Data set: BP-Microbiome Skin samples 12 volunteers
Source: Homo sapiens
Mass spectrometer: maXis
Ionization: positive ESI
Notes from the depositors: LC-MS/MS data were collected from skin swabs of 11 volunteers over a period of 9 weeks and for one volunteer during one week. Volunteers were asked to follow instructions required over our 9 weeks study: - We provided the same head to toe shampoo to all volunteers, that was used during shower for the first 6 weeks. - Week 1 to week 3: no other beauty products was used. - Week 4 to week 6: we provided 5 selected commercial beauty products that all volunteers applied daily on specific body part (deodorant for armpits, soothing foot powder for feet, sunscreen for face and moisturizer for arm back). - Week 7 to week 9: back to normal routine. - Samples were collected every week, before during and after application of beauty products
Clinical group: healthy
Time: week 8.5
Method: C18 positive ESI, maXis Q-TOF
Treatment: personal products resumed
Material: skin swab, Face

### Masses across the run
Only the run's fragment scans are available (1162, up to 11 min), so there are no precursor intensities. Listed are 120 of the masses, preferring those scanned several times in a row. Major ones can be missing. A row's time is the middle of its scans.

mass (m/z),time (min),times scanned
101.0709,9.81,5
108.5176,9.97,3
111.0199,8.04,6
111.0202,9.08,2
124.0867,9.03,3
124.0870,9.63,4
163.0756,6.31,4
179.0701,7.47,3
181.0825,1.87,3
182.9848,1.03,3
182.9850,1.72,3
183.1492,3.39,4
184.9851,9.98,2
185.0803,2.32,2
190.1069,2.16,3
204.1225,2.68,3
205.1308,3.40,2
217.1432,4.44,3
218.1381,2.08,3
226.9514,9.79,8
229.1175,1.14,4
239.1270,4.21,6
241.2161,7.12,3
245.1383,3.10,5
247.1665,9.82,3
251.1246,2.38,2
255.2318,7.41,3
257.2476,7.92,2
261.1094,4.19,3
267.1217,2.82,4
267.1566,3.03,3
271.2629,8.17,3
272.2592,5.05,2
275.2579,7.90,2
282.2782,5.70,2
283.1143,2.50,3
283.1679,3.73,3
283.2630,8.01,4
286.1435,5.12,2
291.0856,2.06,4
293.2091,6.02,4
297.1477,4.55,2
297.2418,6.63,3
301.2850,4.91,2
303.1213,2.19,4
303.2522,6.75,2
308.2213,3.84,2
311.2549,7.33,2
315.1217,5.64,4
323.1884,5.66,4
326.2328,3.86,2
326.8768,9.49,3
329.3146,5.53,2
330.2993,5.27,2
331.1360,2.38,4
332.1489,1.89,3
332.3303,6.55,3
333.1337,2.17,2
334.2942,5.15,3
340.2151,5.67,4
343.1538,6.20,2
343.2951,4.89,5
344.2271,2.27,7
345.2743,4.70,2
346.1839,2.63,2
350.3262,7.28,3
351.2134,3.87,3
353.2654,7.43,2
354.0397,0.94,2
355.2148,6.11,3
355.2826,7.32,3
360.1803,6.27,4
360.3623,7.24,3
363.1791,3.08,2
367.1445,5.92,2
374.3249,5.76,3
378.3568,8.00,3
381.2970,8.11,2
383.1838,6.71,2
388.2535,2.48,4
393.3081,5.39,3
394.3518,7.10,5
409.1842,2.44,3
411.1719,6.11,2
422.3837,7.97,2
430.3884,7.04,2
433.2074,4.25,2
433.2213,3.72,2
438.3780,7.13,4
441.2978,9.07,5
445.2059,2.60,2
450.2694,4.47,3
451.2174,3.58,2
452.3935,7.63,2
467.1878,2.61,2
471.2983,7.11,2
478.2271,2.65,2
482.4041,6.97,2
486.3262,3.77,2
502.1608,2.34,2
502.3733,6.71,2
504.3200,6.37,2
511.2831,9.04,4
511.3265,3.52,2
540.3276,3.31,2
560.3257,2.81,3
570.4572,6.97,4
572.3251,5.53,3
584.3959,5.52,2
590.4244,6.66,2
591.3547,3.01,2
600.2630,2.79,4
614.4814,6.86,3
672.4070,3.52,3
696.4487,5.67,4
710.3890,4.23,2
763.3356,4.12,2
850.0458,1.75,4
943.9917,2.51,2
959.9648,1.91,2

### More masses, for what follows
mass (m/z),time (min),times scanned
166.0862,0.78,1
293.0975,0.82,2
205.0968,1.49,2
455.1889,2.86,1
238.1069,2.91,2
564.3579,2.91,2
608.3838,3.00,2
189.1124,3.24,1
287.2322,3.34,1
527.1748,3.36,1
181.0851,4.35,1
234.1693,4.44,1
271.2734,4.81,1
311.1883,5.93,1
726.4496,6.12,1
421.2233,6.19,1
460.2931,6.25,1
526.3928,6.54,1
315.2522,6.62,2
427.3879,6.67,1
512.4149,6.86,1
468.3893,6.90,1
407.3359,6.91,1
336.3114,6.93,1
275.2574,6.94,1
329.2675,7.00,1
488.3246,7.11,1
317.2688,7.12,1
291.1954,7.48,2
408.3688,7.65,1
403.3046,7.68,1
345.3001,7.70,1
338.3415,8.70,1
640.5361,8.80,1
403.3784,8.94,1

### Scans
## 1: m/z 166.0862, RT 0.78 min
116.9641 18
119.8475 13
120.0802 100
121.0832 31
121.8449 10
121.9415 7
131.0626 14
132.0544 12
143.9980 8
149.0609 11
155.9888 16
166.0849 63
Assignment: [M+H]+ of C9H11NO2; best candidate, uncertain: Phenylalanine, NC(Cc1ccccc1)C(=O)O.

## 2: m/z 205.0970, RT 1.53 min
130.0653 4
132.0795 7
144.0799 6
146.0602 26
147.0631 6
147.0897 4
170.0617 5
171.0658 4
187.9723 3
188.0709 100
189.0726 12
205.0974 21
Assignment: [M+H]+ of C11H12N2O2, probably Tryptophan, NC(Cc1c[nH]c2ccccc12)C(=O)O. Estimated probability 0.87. Likely class: Indoles and derivatives. A better scan would help confirm this.
Possible structures for C11H12N2O2 [M+H]+ (probability): Tryptophan, NC(Cc1c[nH]c2ccccc12)C(=O)O 0.87; not listed 0.13

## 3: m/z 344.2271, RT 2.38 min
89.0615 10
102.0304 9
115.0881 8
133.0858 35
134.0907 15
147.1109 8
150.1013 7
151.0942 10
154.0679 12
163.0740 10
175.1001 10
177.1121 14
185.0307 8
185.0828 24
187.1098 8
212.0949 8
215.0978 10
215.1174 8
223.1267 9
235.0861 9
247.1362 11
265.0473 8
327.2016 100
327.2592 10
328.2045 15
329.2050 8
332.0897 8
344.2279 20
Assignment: C14H30O8, seen as [M+NH4]+; assigned to heptaethylene glycol, OCCOCCOCCOCCOCCOCCOCCO. Estimated probability 0.91. Likely class: Organooxygen compounds. A better scan would help confirm this.
Possible structures for C14H30O8 [M+NH4]+ (probability): heptaethylene glycol, OCCOCCOCCOCCOCCOCCOCCO 0.91; not listed 0.09

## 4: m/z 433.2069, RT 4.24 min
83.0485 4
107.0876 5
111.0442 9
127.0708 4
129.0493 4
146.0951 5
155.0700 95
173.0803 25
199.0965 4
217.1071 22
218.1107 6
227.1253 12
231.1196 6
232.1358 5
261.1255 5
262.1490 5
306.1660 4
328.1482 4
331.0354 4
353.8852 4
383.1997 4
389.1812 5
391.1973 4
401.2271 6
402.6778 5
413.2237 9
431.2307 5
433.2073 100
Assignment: [M+H]+ of C20H32O10; best candidate, uncertain: 1,4,7,14,17,20-hexaoxacyclohexacosane-8,13,21,26-tetrone, O=C1CCCCC(=O)OCCOCCOC(=O)CCCCC(=O)OCCOCCO1. Estimated probability 0.61. Likely class: Carboxylic acids and derivatives. A better scan would help confirm this.
Possible structures for C20H32O10 [M+H]+ (probability): 1,4,7,14,17,20-hexaoxacyclohexacosane-8,13,21,26-tetrone, O=C1CCCCC(=O)OCCOCCOC(=O)CCCCC(=O)OCCOCCO1 0.61; not listed 0.39

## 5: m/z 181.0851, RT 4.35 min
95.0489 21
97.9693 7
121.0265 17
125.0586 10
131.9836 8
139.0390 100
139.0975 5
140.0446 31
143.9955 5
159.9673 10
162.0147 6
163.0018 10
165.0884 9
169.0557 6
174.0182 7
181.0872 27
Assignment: [M+H]+ of C10H12O3, probably Propylparaben, CCCOC(=O)c1ccc(O)cc1. Estimated probability 0.71.
Possible structures for C10H12O3 [M+H]+ (probability): Propylparaben, CCCOC(=O)c1ccc(O)cc1 0.71; Isopropylparaben, CC(C)OC(=O)c1ccc(O)cc1 0.05; not listed 0.24

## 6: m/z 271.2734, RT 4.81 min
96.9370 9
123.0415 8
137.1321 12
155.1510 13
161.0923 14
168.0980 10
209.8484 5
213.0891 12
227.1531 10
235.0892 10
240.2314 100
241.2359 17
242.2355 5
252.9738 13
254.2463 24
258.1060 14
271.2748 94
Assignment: Tentatively putrescine-C12:0, CCCCCCCCCCCC(=O)NCCCCN or a related isomer (C16H34N2O, [M+H]+). Estimated probability 0.53.

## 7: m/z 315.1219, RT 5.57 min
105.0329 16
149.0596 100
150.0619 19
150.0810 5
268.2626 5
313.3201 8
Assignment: [M+H]+ of C18H18O5, probably Diethylene glycol dibenzoate, O=C(OCCOCCOC(=O)c1ccccc1)c1ccccc1. A better scan would help confirm this. Estimated probability 0.87.
Possible structures for C18H18O5 [M+H]+ (probability): Diethylene glycol dibenzoate, O=C(OCCOCCOC(=O)c1ccccc1)c1ccccc1 0.87; not listed 0.13

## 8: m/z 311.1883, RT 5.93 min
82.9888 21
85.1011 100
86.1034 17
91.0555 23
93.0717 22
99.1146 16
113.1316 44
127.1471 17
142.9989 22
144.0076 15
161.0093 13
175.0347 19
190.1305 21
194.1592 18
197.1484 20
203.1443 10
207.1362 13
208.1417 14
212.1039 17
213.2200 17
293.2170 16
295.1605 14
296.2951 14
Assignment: Tentatively C12-ae1s (tentative), CCCCCCCCCCCCOCCOS(=O)(=O)O or a related isomer (C14H30O5S, [M+H]+).

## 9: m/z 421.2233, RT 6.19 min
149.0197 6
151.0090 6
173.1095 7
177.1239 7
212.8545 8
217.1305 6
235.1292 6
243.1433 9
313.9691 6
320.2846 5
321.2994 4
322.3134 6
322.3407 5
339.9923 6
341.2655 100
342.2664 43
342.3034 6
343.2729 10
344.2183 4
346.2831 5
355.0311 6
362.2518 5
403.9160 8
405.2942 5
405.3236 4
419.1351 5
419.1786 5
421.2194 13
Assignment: Tentatively 2-[2-(2-dodecoxyethoxy)ethoxy]ethyl hydrogen sulfate, CCCCCCCCCCCCOCCOCCOCCOS(=O)(=O)O or a related isomer (C18H38O7S, [M+Na]+). Estimated probability 0.51. Likely class: Organic sulfuric acids and derivatives. A better scan would help confirm this.

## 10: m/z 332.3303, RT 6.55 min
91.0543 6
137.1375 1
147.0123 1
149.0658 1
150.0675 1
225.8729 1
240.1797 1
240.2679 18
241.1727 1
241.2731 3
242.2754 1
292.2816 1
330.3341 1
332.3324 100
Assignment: Benzyl-dimethyl-tetradecylammonium, CCCCCCCCCCCCCC[N+](C)(C)Cc1ccccc1 or a close isomer (C23H42N, [M]+). Estimated probability 0.93. Likely class: Benzene and substituted derivatives. A better scan would help confirm this.
Possible structures (probability): Benzyl-dimethyl-tetradecylammonium, CCCCCCCCCCCCCC[N+](C)(C)Cc1ccccc1 as [M]+ 0.39; N-benzylhexadecan-1-amine, CCCCCCCCCCCCCCCCNCc1ccccc1 as [M+H]+ 0.04; N-benzyl-14-methylpentadecan-1-amine, CC(C)CCCCCCCCCCCCCNCc1ccccc1 as [M+H]+ 0.04; not listed 0.53

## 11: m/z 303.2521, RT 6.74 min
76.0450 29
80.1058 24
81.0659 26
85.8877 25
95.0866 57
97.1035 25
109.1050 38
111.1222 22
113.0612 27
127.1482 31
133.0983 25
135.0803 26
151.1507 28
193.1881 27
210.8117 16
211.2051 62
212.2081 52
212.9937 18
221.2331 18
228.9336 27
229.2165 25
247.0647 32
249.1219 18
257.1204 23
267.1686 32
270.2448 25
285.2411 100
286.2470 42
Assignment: A weak lead: MG 14:0, C17H34O4, [M+H]+. Much of the strong signal is not assigned to this ion.

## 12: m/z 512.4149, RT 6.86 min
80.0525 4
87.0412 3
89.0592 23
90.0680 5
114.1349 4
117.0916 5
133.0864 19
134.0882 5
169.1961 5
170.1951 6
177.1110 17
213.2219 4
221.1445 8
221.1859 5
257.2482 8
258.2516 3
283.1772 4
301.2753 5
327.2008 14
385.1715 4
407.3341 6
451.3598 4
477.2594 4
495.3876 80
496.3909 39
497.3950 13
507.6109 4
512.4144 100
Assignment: Tentatively Dodecylheptaglycol, CCCCCCCCCCCCOCCOCCOCCOCCOCCOCCOCCO or a related isomer (C26H54O8, [M+NH4]+). Estimated probability 0.66. Likely class: Organooxygen compounds.

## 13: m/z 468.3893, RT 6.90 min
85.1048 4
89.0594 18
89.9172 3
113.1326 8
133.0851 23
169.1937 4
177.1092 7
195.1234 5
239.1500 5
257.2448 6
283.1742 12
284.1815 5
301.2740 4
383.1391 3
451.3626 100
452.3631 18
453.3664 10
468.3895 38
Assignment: Tentatively Hexaethylene glycol monododecyl ether, CCCCCCCCCCCCOCCOCCOCCOCCOCCOCCO or a related isomer (C24H50O7, [M+NH4]+). Estimated probability 0.68. Likely class: Organooxygen compounds.

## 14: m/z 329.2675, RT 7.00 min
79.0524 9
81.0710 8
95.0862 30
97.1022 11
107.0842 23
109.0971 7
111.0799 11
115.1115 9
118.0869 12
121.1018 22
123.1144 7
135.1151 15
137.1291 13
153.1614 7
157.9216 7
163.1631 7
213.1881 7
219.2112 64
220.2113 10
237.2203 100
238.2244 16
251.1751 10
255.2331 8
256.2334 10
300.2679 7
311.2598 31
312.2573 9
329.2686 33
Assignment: A weak lead: MG 16:1, C19H36O4, [M+H]+. Estimated probability 0.73.

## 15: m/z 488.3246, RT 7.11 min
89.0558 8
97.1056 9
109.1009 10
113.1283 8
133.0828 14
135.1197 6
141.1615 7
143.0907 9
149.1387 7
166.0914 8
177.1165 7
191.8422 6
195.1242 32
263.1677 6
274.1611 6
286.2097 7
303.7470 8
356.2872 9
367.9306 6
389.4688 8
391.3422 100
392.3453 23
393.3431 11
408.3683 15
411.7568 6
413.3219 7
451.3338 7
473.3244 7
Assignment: Tentatively CCCCCCCCCCCCCCOCCOCCOCCOCCOS(=O)(=O)O or a related isomer (C22H46O8S, [M+NH4]+). Estimated probability 0.58. Likely class: Organic sulfuric acids and derivatives. A better scan would help confirm this.

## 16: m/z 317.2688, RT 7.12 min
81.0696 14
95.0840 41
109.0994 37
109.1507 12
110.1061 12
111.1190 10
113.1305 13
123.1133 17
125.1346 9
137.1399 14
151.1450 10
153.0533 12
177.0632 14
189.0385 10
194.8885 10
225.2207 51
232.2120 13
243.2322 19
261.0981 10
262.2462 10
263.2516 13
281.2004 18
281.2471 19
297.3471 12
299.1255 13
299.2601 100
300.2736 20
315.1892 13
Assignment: A weak lead: MG 15:0, C18H36O4, [M+H]+.

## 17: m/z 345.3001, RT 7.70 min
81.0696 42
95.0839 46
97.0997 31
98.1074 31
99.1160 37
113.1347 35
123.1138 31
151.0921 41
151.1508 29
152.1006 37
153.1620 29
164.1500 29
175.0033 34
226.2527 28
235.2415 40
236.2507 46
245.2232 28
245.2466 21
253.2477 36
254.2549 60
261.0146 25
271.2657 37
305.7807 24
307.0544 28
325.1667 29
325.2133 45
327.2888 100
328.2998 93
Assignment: A weak lead: MG 17:0, C20H40O4, [M+H]+. Much of the strong signal is not assigned to this ion.

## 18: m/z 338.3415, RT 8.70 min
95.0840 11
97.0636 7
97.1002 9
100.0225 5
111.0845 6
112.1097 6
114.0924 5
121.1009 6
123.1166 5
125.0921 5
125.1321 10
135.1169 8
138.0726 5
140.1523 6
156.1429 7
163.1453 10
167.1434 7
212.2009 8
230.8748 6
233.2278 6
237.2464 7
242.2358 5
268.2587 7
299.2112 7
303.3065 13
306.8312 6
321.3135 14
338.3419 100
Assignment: A weak lead: FA 22:1 amide, C22H43NO, [M+H]+.

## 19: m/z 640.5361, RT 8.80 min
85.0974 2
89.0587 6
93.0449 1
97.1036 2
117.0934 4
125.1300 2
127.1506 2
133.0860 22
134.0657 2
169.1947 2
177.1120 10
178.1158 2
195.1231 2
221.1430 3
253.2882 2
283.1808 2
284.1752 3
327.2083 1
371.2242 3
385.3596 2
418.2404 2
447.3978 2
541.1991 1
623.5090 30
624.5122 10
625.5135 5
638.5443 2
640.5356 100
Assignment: Tentatively CCCCCCCCCCCCCCCCCCOCCOCCOCCOCCOCCOCCOCCOCCO or a related isomer (C34H70O9, [M+NH4]+). Estimated probability 0.51. Likely class: Organooxygen compounds.
Possible structures for C34H70O9 [M+NH4]+ (probability): CCCCCCCCCCCCCCCCCCOCCOCCOCCOCCOCCOCCOCCOCCO 0.43; not listed 0.57

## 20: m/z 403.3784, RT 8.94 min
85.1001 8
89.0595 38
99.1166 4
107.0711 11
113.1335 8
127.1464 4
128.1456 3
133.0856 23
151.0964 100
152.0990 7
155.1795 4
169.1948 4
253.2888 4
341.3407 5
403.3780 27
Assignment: Tentatively 2-[2-(2-octadecoxyethoxy)ethoxy]ethanol, CCCCCCCCCCCCCCCCCCOCCOCCOCCO or a related isomer (C24H50O4, [M+H]+). Estimated probability 0.54. Likely class: Organooxygen compounds.

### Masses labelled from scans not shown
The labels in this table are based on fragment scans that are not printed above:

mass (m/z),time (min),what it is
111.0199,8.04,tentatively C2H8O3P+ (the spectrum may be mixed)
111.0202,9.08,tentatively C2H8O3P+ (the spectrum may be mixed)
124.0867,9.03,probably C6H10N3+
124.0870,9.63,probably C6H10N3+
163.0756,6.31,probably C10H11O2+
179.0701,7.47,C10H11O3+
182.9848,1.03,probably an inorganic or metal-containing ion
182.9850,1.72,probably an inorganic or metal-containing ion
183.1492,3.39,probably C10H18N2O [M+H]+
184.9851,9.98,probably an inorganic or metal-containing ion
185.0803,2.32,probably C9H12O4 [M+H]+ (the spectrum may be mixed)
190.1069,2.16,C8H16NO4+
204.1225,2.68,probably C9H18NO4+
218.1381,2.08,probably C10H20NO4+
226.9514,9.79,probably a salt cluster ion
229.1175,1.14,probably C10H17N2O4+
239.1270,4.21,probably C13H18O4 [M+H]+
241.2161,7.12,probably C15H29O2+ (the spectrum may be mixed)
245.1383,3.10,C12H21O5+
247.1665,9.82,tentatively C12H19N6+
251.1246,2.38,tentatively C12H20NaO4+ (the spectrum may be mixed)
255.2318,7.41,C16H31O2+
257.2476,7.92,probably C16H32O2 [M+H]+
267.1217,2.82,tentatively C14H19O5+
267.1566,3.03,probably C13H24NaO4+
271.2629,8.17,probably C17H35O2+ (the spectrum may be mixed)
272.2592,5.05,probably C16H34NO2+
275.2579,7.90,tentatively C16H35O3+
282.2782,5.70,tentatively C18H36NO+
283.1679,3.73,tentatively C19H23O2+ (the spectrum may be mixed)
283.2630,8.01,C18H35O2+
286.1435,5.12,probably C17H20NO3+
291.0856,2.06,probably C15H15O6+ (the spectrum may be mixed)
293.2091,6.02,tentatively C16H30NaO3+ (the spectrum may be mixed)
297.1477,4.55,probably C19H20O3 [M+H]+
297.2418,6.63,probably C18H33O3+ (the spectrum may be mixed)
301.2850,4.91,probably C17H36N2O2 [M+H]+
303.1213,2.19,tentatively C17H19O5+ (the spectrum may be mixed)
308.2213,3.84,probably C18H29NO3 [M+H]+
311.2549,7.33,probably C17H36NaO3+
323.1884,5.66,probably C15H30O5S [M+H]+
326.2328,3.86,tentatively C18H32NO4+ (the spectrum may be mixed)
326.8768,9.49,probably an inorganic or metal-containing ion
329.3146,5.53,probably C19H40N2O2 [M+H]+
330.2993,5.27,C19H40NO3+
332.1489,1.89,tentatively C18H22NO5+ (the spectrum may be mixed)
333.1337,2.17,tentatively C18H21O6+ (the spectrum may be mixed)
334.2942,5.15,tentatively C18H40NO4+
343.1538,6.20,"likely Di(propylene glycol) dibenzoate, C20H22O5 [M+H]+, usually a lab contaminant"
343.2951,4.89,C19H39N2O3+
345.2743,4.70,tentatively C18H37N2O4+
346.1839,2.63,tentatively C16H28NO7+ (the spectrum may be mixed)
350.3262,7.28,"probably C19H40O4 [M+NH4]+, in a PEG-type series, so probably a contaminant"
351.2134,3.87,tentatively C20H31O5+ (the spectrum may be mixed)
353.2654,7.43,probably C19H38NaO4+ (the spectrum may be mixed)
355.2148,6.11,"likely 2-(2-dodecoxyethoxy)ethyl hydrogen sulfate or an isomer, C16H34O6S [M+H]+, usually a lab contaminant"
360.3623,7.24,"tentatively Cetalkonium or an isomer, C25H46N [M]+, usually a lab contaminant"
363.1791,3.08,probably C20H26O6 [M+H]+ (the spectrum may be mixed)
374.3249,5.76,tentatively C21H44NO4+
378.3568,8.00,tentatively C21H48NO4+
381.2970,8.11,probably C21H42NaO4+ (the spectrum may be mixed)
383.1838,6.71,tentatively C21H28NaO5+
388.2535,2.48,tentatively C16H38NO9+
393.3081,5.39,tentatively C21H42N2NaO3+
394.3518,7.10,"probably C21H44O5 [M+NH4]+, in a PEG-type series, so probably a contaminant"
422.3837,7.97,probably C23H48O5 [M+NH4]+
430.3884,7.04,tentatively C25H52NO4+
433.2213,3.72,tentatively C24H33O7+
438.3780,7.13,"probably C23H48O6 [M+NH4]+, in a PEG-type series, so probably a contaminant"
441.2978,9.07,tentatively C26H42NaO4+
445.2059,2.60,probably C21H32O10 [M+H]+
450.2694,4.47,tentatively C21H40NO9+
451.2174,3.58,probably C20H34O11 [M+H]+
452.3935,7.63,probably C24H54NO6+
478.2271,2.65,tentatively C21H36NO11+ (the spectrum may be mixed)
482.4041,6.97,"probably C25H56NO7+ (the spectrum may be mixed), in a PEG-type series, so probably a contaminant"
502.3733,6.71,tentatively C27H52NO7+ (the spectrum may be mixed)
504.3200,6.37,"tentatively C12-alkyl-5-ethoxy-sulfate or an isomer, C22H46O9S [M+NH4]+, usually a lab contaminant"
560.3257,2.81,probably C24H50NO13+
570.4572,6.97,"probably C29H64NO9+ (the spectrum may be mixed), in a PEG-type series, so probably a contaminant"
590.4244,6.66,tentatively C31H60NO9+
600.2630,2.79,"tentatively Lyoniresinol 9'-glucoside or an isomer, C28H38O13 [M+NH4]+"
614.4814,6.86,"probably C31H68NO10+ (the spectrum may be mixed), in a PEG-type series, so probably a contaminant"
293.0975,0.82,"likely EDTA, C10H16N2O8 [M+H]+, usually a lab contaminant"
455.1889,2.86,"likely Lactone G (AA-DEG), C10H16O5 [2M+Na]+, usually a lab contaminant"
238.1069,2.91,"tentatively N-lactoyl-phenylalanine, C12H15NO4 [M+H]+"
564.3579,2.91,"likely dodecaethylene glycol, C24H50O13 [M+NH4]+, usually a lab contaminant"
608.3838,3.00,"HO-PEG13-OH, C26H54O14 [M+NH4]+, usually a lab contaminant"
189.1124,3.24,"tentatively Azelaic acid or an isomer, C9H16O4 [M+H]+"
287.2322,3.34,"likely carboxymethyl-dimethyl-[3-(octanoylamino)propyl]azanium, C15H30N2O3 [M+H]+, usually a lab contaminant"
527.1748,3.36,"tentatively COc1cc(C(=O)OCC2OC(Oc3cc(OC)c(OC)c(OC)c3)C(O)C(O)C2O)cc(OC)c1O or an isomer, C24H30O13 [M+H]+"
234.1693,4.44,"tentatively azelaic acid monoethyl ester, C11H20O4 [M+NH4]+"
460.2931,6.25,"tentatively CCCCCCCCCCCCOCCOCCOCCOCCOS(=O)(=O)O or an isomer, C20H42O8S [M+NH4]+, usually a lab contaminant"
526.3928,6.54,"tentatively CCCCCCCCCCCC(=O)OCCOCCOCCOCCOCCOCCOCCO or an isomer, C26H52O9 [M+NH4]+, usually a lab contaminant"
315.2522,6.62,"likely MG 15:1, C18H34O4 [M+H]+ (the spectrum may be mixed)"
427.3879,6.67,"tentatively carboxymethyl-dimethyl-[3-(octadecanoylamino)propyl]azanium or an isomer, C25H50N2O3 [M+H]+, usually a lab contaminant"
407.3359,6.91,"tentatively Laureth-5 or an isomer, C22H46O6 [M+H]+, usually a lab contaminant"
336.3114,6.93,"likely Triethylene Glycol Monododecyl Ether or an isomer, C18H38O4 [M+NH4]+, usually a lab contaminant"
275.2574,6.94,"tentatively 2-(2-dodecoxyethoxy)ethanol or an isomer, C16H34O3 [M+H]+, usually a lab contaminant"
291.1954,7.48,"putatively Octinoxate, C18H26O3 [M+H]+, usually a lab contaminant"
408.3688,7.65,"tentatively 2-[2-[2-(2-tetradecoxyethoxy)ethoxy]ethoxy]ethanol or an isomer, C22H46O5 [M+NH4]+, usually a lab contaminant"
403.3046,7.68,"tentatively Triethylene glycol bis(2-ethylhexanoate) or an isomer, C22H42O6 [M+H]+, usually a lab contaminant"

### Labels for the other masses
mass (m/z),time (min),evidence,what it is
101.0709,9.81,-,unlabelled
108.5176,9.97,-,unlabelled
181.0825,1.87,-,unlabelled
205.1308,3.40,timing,probably [M+Na]+ of the molecule that gives 183.1492 (C10H18N2O)
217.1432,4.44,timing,probably [M+H]+ of the molecule that gives 234.1693 (tentatively azelaic acid monoethyl ester)
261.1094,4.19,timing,probably [M+Na]+ of the molecule that gives 239.1270 (C13H18O4)
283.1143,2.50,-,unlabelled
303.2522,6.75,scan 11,"tentatively MG 14:0, C17H34O4 [M+H]+ (the spectrum may be mixed)"
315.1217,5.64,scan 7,"likely Diethylene glycol dibenzoate, C18H18O5 [M+H]+, usually a lab contaminant"
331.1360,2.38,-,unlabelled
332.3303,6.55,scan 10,"likely Benzyl-dimethyl-tetradecylammonium or an isomer, C23H42N [M]+, usually a lab contaminant"
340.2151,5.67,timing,probably [M+NH4]+ of the molecule that gives 323.1884 (C15H30O5S)
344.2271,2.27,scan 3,"likely heptaethylene glycol, C14H30O8 [M+NH4]+, usually a lab contaminant"
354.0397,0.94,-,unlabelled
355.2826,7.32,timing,"probably [M+Na]+ of the molecule that gives 350.3262 (C19H40O4), in a PEG-type series, so probably a contaminant"
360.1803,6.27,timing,"probably [M+NH4]+ of the molecule that gives 343.1538 (likely Di(propylene glycol) dibenzoate), usually a lab contaminant"
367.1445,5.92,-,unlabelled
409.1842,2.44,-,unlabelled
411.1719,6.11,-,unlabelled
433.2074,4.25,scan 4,"tentatively 1,4,7,14,17,20-hexaoxacyclohexacosane-8,13,21,26-tetrone, C20H32O10 [M+H]+, usually a lab contaminant"
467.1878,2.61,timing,probably [M+Na]+ of the molecule that gives 445.2059 (C21H32O10)
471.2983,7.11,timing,"probably [M+H]+ of the molecule that gives 488.3246 (tentatively CCCCCCCCCCCCCCOCCOCCOCCOCCOS(=O)(=O)O or an isomer), usually a lab contaminant"
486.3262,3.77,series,"likely a PEG-type polymer or detergent, one of a series 44.026 Da apart in neutral mass"
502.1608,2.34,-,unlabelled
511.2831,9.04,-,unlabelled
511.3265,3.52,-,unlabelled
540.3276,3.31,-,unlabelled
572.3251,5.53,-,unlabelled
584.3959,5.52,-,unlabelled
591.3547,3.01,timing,"probably [M+H]+ of the molecule that gives 608.3838 (HO-PEG13-OH), usually a lab contaminant"
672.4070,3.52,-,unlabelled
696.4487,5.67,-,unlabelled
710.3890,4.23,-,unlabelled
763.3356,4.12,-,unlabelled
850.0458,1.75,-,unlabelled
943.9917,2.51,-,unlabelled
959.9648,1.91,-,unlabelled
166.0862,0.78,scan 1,"tentatively Phenylalanine, C9H11NO2 [M+H]+"
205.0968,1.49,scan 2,"likely Tryptophan, C11H12N2O2 [M+H]+"
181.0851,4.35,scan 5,"likely Propylparaben, C10H12O3 [M+H]+"
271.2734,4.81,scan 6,"tentatively putrescine-C12:0 or an isomer, C16H34N2O [M+H]+"
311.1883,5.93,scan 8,"tentatively C12-ae1s (tentative) or an isomer, C14H30O5S [M+H]+, usually a lab contaminant"
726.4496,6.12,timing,"probably [2M+NH4]+ of the molecule that gives 355.2148 (likely 2-(2-dodecoxyethoxy)ethyl hydrogen sulfate or an isomer), usually a lab contaminant"
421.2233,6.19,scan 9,"tentatively 2-[2-(2-dodecoxyethoxy)ethoxy]ethyl hydrogen sulfate or an isomer, C18H38O7S [M+Na]+, usually a lab contaminant"
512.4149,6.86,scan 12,"tentatively Dodecylheptaglycol or an isomer, C26H54O8 [M+NH4]+, usually a lab contaminant"
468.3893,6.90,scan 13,"tentatively Hexaethylene glycol monododecyl ether or an isomer, C24H50O7 [M+NH4]+, usually a lab contaminant"
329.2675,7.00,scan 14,"tentatively MG 16:1, C19H36O4 [M+H]+"
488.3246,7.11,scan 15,"tentatively CCCCCCCCCCCCCCOCCOCCOCCOCCOS(=O)(=O)O or an isomer, C22H46O8S [M+NH4]+, usually a lab contaminant"
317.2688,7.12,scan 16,"tentatively MG 15:0, C18H36O4 [M+H]+"
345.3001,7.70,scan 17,"tentatively MG 17:0, C20H40O4 [M+H]+ (the spectrum may be mixed)"
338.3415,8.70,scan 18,"tentatively FA 22:1 amide, C22H43NO [M+H]+, usually a lab contaminant"
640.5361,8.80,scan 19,"tentatively CCCCCCCCCCCCCCCCCCOCCOCCOCCOCCOCCOCCOCCOCCO or an isomer, C34H70O9 [M+NH4]+, usually a lab contaminant"
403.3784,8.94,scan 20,"tentatively 2-[2-(2-octadecoxyethoxy)ethoxy]ethanol or an isomer, C24H50O4 [M+H]+, usually a lab contaminant"

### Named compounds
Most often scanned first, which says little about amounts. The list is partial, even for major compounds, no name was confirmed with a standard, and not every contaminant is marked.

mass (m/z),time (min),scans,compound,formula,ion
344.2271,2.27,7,"likely heptaethylene glycol, usually a lab contaminant",C14H30O8,[M+NH4]+
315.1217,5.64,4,"likely Diethylene glycol dibenzoate, usually a lab contaminant",C18H18O5,[M+H]+
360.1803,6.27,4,"likely Di(propylene glycol) dibenzoate, usually a lab contaminant",C20H22O5,probably [M+NH4]+
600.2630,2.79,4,tentatively Lyoniresinol 9'-glucoside or an isomer,C28H38O13,[M+NH4]+
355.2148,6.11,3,"likely 2-(2-dodecoxyethoxy)ethyl hydrogen sulfate or an isomer, usually a lab contaminant",C16H34O6S,[M+H]+
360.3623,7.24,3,"tentatively Cetalkonium or an isomer, usually a lab contaminant",C25H46N,[M]+
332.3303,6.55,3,"likely Benzyl-dimethyl-tetradecylammonium or an isomer, usually a lab contaminant",C23H42N,[M]+
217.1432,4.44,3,tentatively azelaic acid monoethyl ester,C11H20O4,probably [M+H]+
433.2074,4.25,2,"tentatively 1,4,7,14,17,20-hexaoxacyclohexacosane-8,13,21,26-tetrone, usually a lab contaminant",C20H32O10,[M+H]+
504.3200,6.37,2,"tentatively C12-alkyl-5-ethoxy-sulfate or an isomer, usually a lab contaminant",C22H46O9S,[M+NH4]+
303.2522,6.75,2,tentatively MG 14:0 (the spectrum may be mixed),C17H34O4,[M+H]+
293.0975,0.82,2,"likely EDTA, usually a lab contaminant",C10H16N2O8,[M+H]+
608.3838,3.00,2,"HO-PEG13-OH, usually a lab contaminant",C26H54O14,[M+NH4]+
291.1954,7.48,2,"putatively Octinoxate, usually a lab contaminant",C18H26O3,[M+H]+
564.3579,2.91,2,"likely dodecaethylene glycol, usually a lab contaminant",C24H50O13,[M+NH4]+
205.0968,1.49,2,likely Tryptophan,C11H12N2O2,[M+H]+
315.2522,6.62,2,likely MG 15:1 (the spectrum may be mixed),C18H34O4,[M+H]+
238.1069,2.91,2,tentatively N-lactoyl-phenylalanine,C12H15NO4,[M+H]+
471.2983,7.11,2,"tentatively CCCCCCCCCCCCCCOCCOCCOCCOCCOS(=O)(=O)O or an isomer, usually a lab contaminant",C22H46O8S,probably [M+H]+
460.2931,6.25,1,"tentatively CCCCCCCCCCCCOCCOCCOCCOCCOS(=O)(=O)O or an isomer, usually a lab contaminant",C20H42O8S,[M+NH4]+
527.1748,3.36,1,tentatively COc1cc(C(=O)OCC2OC(Oc3cc(OC)c(OC)c(OC)c3)C(O)C(O)C2O)cc(OC)c1O or an isomer,C24H30O13,[M+H]+
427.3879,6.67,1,"tentatively carboxymethyl-dimethyl-[3-(octadecanoylamino)propyl]azanium or an isomer, usually a lab contaminant",C25H50N2O3,[M+H]+
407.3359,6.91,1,"tentatively Laureth-5 or an isomer, usually a lab contaminant",C22H46O6,[M+H]+
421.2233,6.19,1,"tentatively 2-[2-(2-dodecoxyethoxy)ethoxy]ethyl hydrogen sulfate or an isomer, usually a lab contaminant",C18H38O7S,[M+Na]+
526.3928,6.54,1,"tentatively CCCCCCCCCCCC(=O)OCCOCCOCCOCCOCCOCCOCCO or an isomer, usually a lab contaminant",C26H52O9,[M+NH4]+
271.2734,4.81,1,tentatively putrescine-C12:0 or an isomer,C16H34N2O,[M+H]+
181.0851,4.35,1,likely Propylparaben,C10H12O3,[M+H]+
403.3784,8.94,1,"tentatively 2-[2-(2-octadecoxyethoxy)ethoxy]ethanol or an isomer, usually a lab contaminant",C24H50O4,[M+H]+
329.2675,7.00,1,tentatively MG 16:1,C19H36O4,[M+H]+
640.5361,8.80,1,"tentatively CCCCCCCCCCCCCCCCCCOCCOCCOCCOCCOCCOCCOCCOCCO or an isomer, usually a lab contaminant",C34H70O9,[M+NH4]+
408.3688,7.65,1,"tentatively 2-[2-[2-(2-tetradecoxyethoxy)ethoxy]ethoxy]ethanol or an isomer, usually a lab contaminant",C22H46O5,[M+NH4]+
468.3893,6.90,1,"tentatively Hexaethylene glycol monododecyl ether or an isomer, usually a lab contaminant",C24H50O7,[M+NH4]+
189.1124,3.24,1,tentatively Azelaic acid or an isomer,C9H16O4,[M+H]+
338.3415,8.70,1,"tentatively FA 22:1 amide, usually a lab contaminant",C22H43NO,[M+H]+
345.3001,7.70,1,tentatively MG 17:0 (the spectrum may be mixed),C20H40O4,[M+H]+
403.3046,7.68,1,"tentatively Triethylene glycol bis(2-ethylhexanoate) or an isomer, usually a lab contaminant",C22H42O6,[M+H]+
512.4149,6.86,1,"tentatively Dodecylheptaglycol or an isomer, usually a lab contaminant",C26H54O8,[M+NH4]+
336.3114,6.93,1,"likely Triethylene Glycol Monododecyl Ether or an isomer, usually a lab contaminant",C18H38O4,[M+NH4]+
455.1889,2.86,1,"likely Lactone G (AA-DEG), usually a lab contaminant",C10H16O5,[2M+Na]+
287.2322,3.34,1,"likely carboxymethyl-dimethyl-[3-(octanoylamino)propyl]azanium, usually a lab contaminant",C15H30N2O3,[M+H]+
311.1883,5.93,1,"tentatively C12-ae1s (tentative) or an isomer, usually a lab contaminant",C14H30O5S,[M+H]+
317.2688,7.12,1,tentatively MG 15:0,C18H36O4,[M+H]+
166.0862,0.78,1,tentatively Phenylalanine,C9H11NO2,[M+H]+
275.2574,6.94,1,"tentatively 2-(2-dodecoxyethoxy)ethanol or an isomer, usually a lab contaminant",C16H34O3,[M+H]+